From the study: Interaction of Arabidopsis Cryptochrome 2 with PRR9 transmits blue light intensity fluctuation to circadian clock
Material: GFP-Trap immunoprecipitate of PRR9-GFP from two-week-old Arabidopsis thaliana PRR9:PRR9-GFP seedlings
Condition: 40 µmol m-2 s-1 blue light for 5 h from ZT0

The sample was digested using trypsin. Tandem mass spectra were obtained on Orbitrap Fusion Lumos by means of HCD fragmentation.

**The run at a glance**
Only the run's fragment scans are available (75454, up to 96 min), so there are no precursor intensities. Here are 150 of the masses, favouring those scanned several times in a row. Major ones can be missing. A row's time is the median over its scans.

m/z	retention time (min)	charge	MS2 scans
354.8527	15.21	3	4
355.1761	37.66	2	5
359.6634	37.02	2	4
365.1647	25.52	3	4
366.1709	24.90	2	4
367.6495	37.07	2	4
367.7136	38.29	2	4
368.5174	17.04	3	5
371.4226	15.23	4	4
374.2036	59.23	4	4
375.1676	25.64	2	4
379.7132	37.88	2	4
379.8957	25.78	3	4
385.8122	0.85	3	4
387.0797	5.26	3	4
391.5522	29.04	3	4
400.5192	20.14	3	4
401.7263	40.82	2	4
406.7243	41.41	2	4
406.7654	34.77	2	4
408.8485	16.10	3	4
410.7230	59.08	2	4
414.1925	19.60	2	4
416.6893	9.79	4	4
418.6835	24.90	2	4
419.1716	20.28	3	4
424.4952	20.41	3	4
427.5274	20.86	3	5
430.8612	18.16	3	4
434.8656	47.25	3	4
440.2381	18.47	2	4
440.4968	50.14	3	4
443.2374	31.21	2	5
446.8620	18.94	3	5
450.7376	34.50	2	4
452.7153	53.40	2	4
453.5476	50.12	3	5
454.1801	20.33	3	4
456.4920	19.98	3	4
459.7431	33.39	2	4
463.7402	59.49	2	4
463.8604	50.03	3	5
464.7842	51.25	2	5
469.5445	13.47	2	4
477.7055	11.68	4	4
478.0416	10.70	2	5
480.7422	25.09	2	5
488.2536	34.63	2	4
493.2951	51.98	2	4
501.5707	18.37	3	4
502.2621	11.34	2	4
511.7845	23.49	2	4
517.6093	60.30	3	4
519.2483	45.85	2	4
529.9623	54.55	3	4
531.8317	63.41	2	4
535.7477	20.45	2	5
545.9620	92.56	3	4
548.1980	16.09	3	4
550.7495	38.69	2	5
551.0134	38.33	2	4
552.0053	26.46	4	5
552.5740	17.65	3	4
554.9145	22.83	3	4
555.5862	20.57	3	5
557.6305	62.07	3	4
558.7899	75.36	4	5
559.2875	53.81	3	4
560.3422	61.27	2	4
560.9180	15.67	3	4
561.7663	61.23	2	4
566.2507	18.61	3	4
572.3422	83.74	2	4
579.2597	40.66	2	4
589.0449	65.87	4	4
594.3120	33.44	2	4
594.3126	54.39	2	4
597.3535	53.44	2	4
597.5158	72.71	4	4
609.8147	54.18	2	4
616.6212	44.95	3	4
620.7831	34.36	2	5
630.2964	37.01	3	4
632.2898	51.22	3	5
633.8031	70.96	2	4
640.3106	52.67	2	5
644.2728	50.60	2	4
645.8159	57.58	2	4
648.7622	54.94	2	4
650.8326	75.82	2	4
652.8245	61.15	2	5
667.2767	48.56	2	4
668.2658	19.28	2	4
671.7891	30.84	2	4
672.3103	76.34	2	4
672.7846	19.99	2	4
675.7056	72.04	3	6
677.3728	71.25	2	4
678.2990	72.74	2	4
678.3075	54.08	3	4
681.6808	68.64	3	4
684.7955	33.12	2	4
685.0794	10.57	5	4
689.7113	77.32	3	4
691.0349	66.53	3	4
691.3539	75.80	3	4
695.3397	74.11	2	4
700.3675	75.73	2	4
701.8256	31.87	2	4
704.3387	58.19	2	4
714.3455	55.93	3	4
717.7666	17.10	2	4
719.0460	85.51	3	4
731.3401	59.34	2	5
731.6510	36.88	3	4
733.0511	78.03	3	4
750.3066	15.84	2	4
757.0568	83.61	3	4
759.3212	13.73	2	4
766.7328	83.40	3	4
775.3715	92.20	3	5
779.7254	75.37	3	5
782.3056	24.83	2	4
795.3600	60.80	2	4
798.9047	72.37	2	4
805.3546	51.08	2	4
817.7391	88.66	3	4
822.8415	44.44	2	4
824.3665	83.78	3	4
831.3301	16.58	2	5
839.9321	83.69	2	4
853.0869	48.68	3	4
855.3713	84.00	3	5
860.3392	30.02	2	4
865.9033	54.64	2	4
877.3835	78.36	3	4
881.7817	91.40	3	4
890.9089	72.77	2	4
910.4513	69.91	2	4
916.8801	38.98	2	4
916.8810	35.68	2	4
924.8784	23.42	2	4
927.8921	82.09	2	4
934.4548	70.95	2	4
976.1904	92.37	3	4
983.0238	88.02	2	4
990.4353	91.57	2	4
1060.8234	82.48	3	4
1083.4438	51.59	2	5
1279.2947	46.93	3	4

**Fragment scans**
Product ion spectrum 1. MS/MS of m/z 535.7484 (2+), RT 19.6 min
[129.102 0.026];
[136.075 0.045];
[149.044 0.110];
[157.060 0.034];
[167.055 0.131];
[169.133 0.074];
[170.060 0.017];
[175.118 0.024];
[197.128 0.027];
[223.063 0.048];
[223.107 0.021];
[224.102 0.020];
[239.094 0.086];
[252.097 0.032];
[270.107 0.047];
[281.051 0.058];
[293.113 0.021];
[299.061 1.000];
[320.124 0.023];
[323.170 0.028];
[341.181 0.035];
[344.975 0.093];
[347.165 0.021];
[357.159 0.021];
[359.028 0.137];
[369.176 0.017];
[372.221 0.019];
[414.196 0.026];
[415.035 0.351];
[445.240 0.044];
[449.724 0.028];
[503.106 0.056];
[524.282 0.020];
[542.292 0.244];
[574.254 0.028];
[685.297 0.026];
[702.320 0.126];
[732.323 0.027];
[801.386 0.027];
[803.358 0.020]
Proposed sequence: DGPVC[+57.0215]PPSNK
Chance of being right: 0.99
Other possibilities: none
Fragment matches: 129.10 is y1-H2O, 252.10 is b3-H2O, 270.11 is b3, 341.18 is a4, 369.18 is b4, 445.24 is y4, 449.72 is y8^2, 524.28 is y5-H2O, 542.29 is y5, 685.30 is y6-NH3, 702.32 is y6, 801.39 is y7

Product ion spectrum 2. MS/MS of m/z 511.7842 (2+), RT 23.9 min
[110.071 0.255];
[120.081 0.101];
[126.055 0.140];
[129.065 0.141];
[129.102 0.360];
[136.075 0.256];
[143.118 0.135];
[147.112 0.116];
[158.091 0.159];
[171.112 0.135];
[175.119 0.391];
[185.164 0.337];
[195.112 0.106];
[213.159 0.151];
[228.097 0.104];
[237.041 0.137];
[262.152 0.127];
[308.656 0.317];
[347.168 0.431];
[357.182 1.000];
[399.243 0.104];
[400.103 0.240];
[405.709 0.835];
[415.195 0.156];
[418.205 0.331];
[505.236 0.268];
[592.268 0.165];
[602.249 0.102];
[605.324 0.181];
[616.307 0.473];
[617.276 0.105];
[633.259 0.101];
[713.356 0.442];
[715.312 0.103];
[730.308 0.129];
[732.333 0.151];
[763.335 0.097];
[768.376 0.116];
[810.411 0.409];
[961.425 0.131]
Proposed sequence: VLPPPQESR
Chance of being right: 0.98
Other possibilities: none
Fragment matches: 158.09 is y1-NH3, 175.12 is y1, 185.16 is a2, 195.11 is PP internal, 213.16 is b2, 262.15 is y2, 308.66 is y5^2, 357.18 is y6^2, 405.71 is y7^2, 616.31 is y5, 713.36 is y6, 810.41 is y7

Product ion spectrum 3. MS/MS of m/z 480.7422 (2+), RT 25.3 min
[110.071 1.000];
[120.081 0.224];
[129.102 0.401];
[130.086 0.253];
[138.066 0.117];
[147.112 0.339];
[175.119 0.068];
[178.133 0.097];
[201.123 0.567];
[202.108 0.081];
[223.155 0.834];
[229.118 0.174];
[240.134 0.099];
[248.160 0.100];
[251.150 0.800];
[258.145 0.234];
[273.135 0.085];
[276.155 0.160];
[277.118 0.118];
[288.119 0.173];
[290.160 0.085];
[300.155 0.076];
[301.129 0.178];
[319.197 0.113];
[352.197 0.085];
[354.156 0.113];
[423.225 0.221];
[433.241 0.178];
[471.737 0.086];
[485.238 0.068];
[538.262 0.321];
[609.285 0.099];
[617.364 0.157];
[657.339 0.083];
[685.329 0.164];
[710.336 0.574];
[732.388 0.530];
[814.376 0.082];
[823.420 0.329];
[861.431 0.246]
Proposed sequence: HLTGEFEK
Chance of being right: 0.99
Other possibilities: none
Fragment matches: 110.07 is Imm-H, 120.08 is Imm-F, 129.10 is y1-H2O, 130.09 is y1-NH3, 147.11 is y1, 223.16 is a2, 251.15 is b2, 258.15 is y2-H2O, 276.16 is y2, 277.12 is EF internal, 288.12 is TGE internal, 352.20 is b3, 423.23 is y3, 471.74 is precursor-H2O^2, 538.26 is b5, 609.29 is y5, 657.34 is a6, 685.33 is b6, 710.34 is y6, 814.38 is b7, 823.42 is y7

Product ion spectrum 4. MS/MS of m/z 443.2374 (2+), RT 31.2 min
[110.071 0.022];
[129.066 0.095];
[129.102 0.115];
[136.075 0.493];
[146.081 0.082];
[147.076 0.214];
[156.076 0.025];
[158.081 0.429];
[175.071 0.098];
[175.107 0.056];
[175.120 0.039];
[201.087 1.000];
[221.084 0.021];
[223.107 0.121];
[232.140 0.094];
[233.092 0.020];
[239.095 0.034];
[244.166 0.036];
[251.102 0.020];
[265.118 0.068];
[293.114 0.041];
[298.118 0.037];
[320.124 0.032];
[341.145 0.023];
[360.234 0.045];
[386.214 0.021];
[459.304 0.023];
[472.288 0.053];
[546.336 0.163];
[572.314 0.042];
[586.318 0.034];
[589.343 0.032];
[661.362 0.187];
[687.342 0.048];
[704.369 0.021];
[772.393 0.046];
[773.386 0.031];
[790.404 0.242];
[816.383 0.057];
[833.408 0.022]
Proposed sequence: [+42.0106]-TGEVVNPK
Chance of being right: 0.65
Other possibilities: IGEEVNPK [0.25]
Fragment matches (best match): 129.10 is y1-H2O, 201.09 is b2, 244.17 is y2

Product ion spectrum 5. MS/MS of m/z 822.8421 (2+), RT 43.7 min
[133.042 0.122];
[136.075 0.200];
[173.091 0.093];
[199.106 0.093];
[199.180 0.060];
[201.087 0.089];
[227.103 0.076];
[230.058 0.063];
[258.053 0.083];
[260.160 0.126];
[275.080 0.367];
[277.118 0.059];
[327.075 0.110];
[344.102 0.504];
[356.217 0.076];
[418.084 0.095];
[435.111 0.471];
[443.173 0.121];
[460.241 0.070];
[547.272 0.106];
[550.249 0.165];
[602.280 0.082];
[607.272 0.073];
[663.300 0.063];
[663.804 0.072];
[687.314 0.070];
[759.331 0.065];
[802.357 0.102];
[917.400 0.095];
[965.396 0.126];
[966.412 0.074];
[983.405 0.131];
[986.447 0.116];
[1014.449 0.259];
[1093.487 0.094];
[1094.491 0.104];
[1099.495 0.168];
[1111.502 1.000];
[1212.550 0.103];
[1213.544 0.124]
Proposed sequence: C[+57.0215]NC[+57.0215]VPPGTYGNYDK
Chance of being right: 0.90
Other possibilities: none
Fragment matches: 133.04 is a1, 136.08 is Imm-Y, 258.05 is b2-NH3, 275.08 is b2, 418.08 is b3-NH3, 435.11 is b3, 759.33 is y6, 917.40 is y8, 1014.45 is y9, 1093.49 is y10-H2O, 1094.49 is y10-H2O+i, 1111.50 is y10

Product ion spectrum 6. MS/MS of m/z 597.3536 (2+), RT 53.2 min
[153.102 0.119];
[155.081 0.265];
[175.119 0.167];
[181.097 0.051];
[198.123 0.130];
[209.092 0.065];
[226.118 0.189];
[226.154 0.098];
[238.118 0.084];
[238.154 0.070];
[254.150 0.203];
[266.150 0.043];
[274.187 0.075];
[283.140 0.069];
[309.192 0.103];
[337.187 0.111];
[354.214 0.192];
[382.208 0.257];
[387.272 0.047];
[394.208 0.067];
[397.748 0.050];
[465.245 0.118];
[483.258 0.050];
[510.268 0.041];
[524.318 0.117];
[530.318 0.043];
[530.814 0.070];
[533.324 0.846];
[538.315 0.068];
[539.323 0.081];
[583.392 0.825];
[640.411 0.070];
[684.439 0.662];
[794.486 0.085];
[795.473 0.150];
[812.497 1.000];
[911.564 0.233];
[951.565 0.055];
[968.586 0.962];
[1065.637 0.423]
Proposed sequence: [+57.0215]-APGVQTPVIVR
Chance of being right: 0.80
Other possibilities: none
Fragment matches: 155.08 is PG internal, 175.12 is y1, 198.12 is a2, 226.12 is b2, 254.15 is PGV internal, 274.19 is y2, 283.14 is b3, 354.21 is a4, 382.21 is b4, 387.27 is y3, 397.75 is y7-H2O^2, 483.26 is PGVQT internal, 510.27 is b5, 524.32 is y10-H2O^2, 533.32 is y10^2, 583.39 is y5, 684.44 is y6, 794.49 is y7-H2O, 795.47 is y7-NH3, 812.50 is y7, 911.56 is y8, 951.57 is y9-NH3, 968.59 is y9, 1065.64 is y10

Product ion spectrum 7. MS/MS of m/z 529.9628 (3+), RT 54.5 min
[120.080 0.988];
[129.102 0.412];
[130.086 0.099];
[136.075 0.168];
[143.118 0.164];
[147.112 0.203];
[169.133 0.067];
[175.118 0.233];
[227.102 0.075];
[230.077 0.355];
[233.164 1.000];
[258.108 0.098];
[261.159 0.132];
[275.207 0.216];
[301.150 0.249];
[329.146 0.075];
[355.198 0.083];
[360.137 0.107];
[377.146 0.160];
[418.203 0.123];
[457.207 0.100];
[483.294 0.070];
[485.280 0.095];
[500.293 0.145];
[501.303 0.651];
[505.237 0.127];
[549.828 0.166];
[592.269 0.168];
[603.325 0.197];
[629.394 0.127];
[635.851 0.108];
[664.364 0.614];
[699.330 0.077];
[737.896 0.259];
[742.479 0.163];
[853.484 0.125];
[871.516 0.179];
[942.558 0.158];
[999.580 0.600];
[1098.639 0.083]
Proposed sequence: LFGGDVGAELKPEKK
Chance of being right: 0.99
Other possibilities: none
Fragment matches: 120.08 is Imm-F, 129.10 is y1-H2O, 130.09 is y1-NH3, 147.11 is y1, 227.10 is PE internal, 230.08 is GGD internal, 233.16 is a2, 258.11 is GAE internal, 261.16 is b2, 275.21 is y2, 329.15 is GGDV internal, 355.20 is KPE internal, 377.15 is FGGD internal, 483.29 is y4-H2O, 500.29 is y9^2, 501.30 is y4, 549.83 is y10^2, 629.39 is y5, 635.85 is y12^2, 664.36 is y13^2, 737.90 is y14^2, 742.48 is y6, 871.52 is y7, 942.56 is y8, 999.58 is y9, 1098.64 is y10

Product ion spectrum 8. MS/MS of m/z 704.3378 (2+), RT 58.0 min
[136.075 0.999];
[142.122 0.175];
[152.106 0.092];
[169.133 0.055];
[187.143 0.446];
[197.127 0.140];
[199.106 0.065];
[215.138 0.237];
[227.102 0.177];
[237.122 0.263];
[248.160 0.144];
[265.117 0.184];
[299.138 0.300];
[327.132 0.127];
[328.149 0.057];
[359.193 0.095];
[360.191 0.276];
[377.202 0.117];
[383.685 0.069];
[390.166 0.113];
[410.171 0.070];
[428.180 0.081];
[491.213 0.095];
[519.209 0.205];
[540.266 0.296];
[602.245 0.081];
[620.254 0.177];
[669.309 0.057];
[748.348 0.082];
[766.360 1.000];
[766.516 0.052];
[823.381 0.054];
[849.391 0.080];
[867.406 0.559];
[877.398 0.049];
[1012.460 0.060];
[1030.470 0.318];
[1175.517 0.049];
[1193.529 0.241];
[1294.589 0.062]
Proposed sequence: LTYYTPEYETK
Chance of being right: 0.99
Other possibilities: none
Fragment matches: 136.08 is Imm-Y, 187.14 is a2, 197.13 is b2-H2O, 199.11 is TP internal, 215.14 is b2, 227.10 is PE internal, 237.12 is TY-CO internal, 248.16 is y2, 265.12 is TY internal, 299.14 is YY-CO internal, 327.13 is YY internal, 328.15 is TPE internal, 359.19 is y3-H2O, 360.19 is b3-H2O, 377.20 is y3, 383.69 is y6^2, 390.17 is PEY internal, 410.17 is TYY-H2O internal, 428.18 is TYY internal, 491.21 is YTPE internal, 519.21 is PEYE internal, 540.27 is y4, 620.25 is PEYET internal, 669.31 is y5, 748.35 is y6-H2O, 766.36 is y6, 849.39 is y7-H2O, 867.41 is y7, 1012.46 is y8-H2O, 1030.47 is y8, 1175.52 is y9-H2O, 1193.53 is y9, 1294.59 is y10

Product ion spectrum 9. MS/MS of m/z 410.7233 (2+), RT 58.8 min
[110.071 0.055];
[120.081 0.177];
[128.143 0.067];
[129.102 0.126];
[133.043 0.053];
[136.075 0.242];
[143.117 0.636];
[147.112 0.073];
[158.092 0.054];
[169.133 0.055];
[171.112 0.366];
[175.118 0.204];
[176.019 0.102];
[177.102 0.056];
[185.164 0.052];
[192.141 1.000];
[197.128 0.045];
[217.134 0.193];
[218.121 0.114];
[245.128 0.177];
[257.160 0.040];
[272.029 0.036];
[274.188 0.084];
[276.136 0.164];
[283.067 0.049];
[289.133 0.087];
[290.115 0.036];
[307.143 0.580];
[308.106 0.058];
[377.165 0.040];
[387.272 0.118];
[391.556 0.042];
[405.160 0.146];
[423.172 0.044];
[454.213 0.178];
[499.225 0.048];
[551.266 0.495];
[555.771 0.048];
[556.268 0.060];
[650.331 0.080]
Proposed sequence: GIVPFC[+57.0215]K
Chance of being right: 0.99
Other possibilities: none
Fragment matches: 120.08 is Imm-F, 129.10 is y1-H2O, 133.04 is Imm-C(cam), 143.12 is a2, 147.11 is y1, 169.13 is VP-CO internal, 171.11 is b2, 197.13 is VP internal, 217.13 is PF-CO internal, 245.13 is PF internal, 276.14 is y4^2, 289.13 is y2-H2O, 290.12 is y2-NH3, 307.14 is y2, 308.11 is FC[+57.0215] internal, 405.16 is PFC[+57.0215] internal, 454.21 is y3, 551.27 is y4, 650.33 is y5

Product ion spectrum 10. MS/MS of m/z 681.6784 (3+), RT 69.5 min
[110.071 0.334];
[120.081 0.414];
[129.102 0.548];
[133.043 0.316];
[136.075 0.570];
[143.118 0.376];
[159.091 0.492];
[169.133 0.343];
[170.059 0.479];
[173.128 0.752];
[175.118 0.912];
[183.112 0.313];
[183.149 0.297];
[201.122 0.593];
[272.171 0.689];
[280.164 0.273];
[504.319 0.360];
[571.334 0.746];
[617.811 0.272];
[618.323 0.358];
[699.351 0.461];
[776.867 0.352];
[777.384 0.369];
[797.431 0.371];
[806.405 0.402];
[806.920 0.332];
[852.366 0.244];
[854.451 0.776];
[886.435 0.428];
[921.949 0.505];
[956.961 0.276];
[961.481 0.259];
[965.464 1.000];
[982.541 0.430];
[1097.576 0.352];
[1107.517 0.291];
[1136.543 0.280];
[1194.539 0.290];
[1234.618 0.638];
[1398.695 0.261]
Proposed sequence: ISAC[+57.0215]TLYHDKGPEPWLR
Chance of being right: 0.99
Other possibilities: none
Fragment matches: 110.07 is Imm-H, 133.04 is Imm-C(cam), 136.08 is Imm-Y, 159.09 is Imm-W, 173.13 is a2, 175.12 is y1, 183.11 is b2-H2O, 201.12 is b2, 571.33 is y4, 617.81 is y10^2, 699.35 is y11^2, 776.87 is b14-NH3^2, 797.43 is y6, 806.41 is y13^2, 854.45 is y7, 886.44 is y14^2, 921.95 is y15^2, 956.96 is y16-NH3^2, 965.46 is y16^2, 982.54 is y8, 1097.58 is y9, 1234.62 is y10

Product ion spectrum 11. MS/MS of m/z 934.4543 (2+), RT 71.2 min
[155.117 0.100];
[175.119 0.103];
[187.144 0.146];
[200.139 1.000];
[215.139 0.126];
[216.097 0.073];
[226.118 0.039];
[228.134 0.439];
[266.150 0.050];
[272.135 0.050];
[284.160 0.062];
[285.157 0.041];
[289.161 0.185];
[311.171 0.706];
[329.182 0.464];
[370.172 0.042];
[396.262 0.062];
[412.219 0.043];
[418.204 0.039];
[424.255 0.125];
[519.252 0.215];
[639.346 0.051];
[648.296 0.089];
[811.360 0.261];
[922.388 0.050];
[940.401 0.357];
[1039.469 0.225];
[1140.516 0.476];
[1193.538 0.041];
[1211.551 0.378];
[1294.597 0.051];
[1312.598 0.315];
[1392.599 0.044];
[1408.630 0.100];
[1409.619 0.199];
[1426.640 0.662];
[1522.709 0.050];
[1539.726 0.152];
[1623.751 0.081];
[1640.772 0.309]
Proposed sequence: [+57.0215]-GITINTATVEYETENR
Chance of being right: 0.70
Other possibilities: none
Fragment matches: 175.12 is y1, 187.14 is IT-CO internal, 200.14 is a2, 215.14 is IT internal, 216.10 is NT internal, 228.13 is b2, 272.14 is y2-NH3, 289.16 is y2, 311.17 is b3-H2O, 329.18 is b3, 418.20 is y3, 424.26 is b4-H2O, 519.25 is y4, 639.35 is b6-H2O, 648.30 is y5, 811.36 is y6, 922.39 is y7-H2O, 940.40 is y7, 1039.47 is y8, 1140.52 is y9, 1193.54 is y10-H2O, 1211.55 is y10, 1294.60 is y11-H2O, 1312.60 is y11, 1408.63 is y12-H2O, 1409.62 is y12-NH3, 1426.64 is y12, 1522.71 is y13-NH3, 1539.73 is y13, 1623.75 is y14-NH3, 1640.77 is y14

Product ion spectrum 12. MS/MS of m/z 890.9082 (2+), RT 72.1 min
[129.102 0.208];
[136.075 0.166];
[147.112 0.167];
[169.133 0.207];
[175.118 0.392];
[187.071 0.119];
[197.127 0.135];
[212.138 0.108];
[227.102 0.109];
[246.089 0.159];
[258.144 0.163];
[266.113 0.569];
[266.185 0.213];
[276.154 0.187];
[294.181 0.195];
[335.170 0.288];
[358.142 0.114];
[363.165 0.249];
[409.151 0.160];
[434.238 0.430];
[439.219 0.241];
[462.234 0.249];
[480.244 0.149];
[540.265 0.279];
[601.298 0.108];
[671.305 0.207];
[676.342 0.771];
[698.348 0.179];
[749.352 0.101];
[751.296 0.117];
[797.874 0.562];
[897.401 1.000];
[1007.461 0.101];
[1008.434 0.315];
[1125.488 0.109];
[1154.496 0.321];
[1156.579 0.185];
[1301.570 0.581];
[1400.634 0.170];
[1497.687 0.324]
Proposed sequence: EGPPVFEQPEMTYEK
Chance of being right: 0.99
Other possibilities: none
Fragment matches: 129.10 is y1-H2O, 136.08 is Imm-Y, 147.11 is y1, 169.13 is PV-CO internal, 187.07 is b2, 197.13 is PV internal, 227.10 is PE internal, 258.14 is y2-H2O, 266.11 is b3-H2O, 276.15 is y2, 294.18 is PPV internal, 358.14 is PEM internal, 363.17 is b4-H2O, 439.22 is y3, 462.23 is b5-H2O, 480.24 is b5, 540.27 is y4, 601.30 is PVFEQ internal, 671.31 is y5, 698.35 is PPVFEQ internal, 749.35 is y12^2, 751.30 is PEMTYE internal, 797.87 is y13^2, 897.40 is y7, 1008.43 is y8-NH3, 1154.50 is y9, 1301.57 is y10, 1400.63 is y11, 1497.69 is y12

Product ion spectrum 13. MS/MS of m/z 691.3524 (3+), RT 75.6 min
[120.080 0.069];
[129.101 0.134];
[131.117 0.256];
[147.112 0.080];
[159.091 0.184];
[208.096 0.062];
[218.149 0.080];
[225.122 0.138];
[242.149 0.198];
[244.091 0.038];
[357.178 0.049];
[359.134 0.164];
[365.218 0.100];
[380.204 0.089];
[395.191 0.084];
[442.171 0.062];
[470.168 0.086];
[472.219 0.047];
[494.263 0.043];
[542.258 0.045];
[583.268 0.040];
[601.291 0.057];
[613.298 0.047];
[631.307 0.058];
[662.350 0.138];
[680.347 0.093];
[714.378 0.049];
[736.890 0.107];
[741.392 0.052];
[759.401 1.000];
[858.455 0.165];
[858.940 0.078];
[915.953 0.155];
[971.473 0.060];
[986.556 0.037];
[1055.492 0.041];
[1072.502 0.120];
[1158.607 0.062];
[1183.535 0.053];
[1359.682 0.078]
Proposed sequence: LQDGWLSNGDKVPPAEFAK
Chance of being right: 0.99
Other possibilities: none
Fragment matches: 120.08 is Imm-F, 129.10 is y1-H2O, 147.11 is y1, 159.09 is Imm-W, 218.15 is y2, 225.12 is b2-NH3, 242.15 is b2, 244.09 is QD internal, 357.18 is b3, 359.13 is DGW internal, 365.22 is y3, 380.20 is y7^2, 395.19 is PPAE internal, 472.22 is DGWL internal, 494.26 is y4, 542.26 is PPAEF internal, 613.30 is PPAEFA internal, 662.35 is y6, 680.35 is y13^2, 736.89 is y14^2, 741.39 is y7-H2O, 759.40 is y7, 915.95 is y17^2, 986.56 is y9, 1158.61 is y11, 1359.68 is y13

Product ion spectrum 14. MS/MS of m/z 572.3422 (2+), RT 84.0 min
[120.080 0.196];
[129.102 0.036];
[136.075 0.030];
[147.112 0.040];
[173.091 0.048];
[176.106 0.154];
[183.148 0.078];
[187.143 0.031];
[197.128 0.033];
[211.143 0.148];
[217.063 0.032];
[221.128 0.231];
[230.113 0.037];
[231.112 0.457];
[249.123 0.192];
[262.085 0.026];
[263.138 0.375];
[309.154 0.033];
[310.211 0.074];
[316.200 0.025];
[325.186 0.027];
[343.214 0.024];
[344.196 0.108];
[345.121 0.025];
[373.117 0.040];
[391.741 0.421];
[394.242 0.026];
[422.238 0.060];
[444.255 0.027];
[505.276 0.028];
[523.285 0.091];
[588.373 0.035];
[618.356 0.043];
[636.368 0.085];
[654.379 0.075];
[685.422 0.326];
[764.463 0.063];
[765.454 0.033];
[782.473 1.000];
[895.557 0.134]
Proposed sequence: FTLPPNLTLK
Chance of being right: 0.99
Other possibilities: none
Fragment matches: 120.08 is Imm-F, 129.10 is y1-H2O, 147.11 is y1, 183.15 is LP-CO internal, 211.14 is LP internal, 221.13 is a2, 231.11 is b2-H2O, 249.12 is b2, 309.15 is PPN internal, 325.19 is PNL internal, 343.21 is y6^2, 344.20 is b3-H2O, 391.74 is y7^2, 422.24 is LPPN internal, 523.29 is PPNLT internal, 588.37 is y5, 636.37 is PPNLTL internal, 685.42 is y6, 764.46 is y7-H2O, 765.45 is y7-NH3, 782.47 is y7, 895.56 is y8

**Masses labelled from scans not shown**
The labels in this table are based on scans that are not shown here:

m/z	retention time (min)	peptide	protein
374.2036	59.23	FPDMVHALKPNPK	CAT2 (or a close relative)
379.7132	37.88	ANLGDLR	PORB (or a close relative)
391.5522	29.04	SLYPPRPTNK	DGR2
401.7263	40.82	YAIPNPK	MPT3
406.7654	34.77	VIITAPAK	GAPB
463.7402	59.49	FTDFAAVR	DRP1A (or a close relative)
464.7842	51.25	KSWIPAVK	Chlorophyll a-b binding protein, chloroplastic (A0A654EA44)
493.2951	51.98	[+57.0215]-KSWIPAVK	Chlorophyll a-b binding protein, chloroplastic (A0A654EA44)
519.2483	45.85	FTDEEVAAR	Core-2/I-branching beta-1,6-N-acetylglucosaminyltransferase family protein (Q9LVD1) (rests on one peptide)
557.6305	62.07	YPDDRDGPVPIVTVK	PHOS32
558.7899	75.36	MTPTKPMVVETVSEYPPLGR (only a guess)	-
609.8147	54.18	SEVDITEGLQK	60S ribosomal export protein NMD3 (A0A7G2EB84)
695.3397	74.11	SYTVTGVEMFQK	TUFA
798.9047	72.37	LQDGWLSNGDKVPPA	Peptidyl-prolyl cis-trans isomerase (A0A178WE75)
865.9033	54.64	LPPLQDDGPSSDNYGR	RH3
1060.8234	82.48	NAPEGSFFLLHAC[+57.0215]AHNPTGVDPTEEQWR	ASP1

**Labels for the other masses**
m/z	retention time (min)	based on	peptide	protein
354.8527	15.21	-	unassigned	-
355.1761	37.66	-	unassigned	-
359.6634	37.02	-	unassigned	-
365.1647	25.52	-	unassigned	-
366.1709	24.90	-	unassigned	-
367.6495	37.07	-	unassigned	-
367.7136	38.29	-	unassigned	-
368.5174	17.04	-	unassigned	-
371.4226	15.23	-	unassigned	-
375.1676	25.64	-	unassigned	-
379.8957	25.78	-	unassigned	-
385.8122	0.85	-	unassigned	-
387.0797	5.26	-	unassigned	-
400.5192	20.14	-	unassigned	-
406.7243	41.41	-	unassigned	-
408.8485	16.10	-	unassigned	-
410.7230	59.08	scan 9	GIVPFC[+57.0215]K	EIF4A1 (or a close relative)
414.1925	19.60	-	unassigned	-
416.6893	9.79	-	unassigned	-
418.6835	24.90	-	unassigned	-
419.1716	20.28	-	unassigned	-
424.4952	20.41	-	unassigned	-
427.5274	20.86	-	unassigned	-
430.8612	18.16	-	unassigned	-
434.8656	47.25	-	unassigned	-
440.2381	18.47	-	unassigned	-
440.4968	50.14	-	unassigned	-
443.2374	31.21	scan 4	[+42.0106]-TGEVVNPK (uncertain)	a variant or close relative of Ribosomal protein L7Ae/L30e/S12e/Gadd45 family protein (F4JRD3), if the peptide is right
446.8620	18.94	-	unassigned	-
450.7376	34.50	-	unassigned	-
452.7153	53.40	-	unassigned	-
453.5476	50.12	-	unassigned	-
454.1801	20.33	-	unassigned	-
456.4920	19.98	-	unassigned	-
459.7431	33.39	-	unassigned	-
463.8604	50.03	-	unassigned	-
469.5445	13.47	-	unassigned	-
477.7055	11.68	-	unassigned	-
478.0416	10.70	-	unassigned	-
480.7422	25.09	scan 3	HLTGEFEK	hypothetical protein (A0A7G2FBV7) (or a close relative)
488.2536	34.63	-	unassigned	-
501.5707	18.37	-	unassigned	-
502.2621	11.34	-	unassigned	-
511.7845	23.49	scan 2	VLPPPQESR	Uncharacterized protein (A0A178V8C7)
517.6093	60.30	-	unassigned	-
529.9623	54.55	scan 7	LFGGDVGAELKPEKK	AGP31
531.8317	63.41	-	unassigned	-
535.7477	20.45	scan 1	DGPVC[+57.0215]PPSNK	BGLU23
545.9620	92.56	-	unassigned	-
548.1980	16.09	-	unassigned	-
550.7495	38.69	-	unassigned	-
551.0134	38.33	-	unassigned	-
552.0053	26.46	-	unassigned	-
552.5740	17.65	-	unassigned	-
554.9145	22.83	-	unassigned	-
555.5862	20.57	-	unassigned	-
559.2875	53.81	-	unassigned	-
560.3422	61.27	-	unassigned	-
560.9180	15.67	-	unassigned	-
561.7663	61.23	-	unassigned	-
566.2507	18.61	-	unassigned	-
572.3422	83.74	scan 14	FTLPPNLTLK	GLO1 (or a close relative)
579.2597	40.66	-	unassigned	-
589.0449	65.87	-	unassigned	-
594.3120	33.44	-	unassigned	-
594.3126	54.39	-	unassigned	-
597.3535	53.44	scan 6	[+57.0215]-APGVQTPVIVR (uncertain)	CAT2 (or a close relative), if the peptide is right
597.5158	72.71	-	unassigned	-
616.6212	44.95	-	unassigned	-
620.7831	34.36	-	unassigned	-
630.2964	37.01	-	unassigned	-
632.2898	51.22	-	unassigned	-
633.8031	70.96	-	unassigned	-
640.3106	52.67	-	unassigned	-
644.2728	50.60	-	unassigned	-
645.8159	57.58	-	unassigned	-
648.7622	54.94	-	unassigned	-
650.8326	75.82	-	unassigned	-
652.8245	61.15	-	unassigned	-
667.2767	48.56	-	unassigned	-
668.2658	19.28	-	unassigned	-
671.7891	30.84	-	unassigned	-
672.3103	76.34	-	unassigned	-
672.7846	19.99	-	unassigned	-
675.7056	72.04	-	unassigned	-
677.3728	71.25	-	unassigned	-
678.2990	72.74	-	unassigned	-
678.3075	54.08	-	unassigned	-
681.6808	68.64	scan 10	ISAC[+57.0215]TLYHDKGPEPWLR	CPSF160
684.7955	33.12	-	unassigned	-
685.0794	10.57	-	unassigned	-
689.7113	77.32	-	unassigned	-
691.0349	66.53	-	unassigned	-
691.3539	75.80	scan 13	LQDGWLSNGDKVPPAEFAK	Peptidyl-prolyl cis-trans isomerase (A0A178WE75)
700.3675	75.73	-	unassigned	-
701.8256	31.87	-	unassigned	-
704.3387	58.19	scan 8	LTYYTPEYETK	rbcL
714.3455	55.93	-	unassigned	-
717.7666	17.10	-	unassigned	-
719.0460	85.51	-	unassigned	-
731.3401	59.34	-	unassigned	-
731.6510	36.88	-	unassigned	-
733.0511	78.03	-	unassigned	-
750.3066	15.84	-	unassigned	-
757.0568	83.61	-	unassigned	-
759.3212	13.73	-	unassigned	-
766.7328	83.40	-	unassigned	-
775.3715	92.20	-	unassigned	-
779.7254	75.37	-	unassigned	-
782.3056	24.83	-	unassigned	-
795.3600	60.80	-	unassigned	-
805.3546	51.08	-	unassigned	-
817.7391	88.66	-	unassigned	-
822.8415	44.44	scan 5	C[+57.0215]NC[+57.0215]VPPGTYGNYDK	GASA1
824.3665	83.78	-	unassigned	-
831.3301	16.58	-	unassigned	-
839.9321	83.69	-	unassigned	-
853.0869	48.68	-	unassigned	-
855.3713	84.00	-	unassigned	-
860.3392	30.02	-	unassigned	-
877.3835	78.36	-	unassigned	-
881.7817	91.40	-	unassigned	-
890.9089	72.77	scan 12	EGPPVFEQPEMTYEK	RCA
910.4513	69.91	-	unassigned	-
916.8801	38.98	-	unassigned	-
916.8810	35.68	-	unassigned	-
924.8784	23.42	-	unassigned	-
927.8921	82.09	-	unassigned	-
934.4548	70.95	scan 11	[+57.0215]-GITINTATVEYETENR (uncertain)	TUFA, if the peptide is right
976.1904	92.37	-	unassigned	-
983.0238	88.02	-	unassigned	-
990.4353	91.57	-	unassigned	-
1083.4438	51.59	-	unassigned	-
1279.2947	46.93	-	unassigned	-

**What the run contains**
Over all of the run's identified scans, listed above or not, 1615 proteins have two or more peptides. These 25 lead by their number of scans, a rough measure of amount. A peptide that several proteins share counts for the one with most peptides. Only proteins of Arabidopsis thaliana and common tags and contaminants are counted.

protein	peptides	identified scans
Ribulose bisphosphate carboxylase/oxygenase activase, chloroplastic (RCA, P10896)	56	135
Elongation factor 1-alpha 1 (A1, P0DH99)	51	102
Elongation factor Tu, chloroplastic (TUFA, P17745)	39	94
Catalase-2 (CAT2, P25819)	43	90
Actin-8 (ACT8, Q96293)	38	79
Glyceraldehyde-3-phosphate dehydrogenase GAPB, chloroplastic (GAPB, P25857)	31	77
Ribulose bisphosphate carboxylase large chain (rbcL, O03042)	40	76
Tubulin beta-7 chain (TUBB7, P29515)	32	63
Coatomer subunit alpha-1 (At1g62020, Q94A40)	43	54
Eukaryotic translation initiation factor 4G (EIF4G, Q76E23)	40	54
S-adenosylmethionine synthase 4 (METK4, Q9LUT2)	36	54
ATP synthase subunit alpha, chloroplastic (atpA, P56757)	23	51
Tubulin alpha-6 chain (TUBA6, P29511)	31	49
Delta-1-pyrroline-5-carboxylate synthase A (P5CSA, P54887)	31	47
Glyceraldehyde-3-phosphate dehydrogenase GAPC2, cytosolic (GAPC2, Q9FX54)	27	46
Beta-glucosidase 23 (BGLU23, Q9SR37)	27	46
Chaperone protein ClpC1, chloroplastic (CLPC1, Q9FI56)	34	45
Glycolate oxidase 1 (GLO1, Q9LRR9)	26	45
Eukaryotic initiation factor 4A-1 (EIF4A1, P41376)	27	41
DEAD-box ATP-dependent RNA helicase 3, chloroplastic (RH3, Q8L7S8)	26	41
Glyceraldehyde-3-phosphate dehydrogenase GAPA1, chloroplastic (GAPA1, P25856)	18	41
DEAD-box ATP-dependent RNA helicase 11 (RH11, Q8LA13)	26	39
Protein PLASTID TRANSCRIPTIONALLY ACTIVE 16, chloroplastic (PTAC16, Q9STF2)	30	38
Myosin-17 (XI-K, F4K5J1)	35	37
ATPase 2, plasma membrane-type (AHA2, P19456)	32	37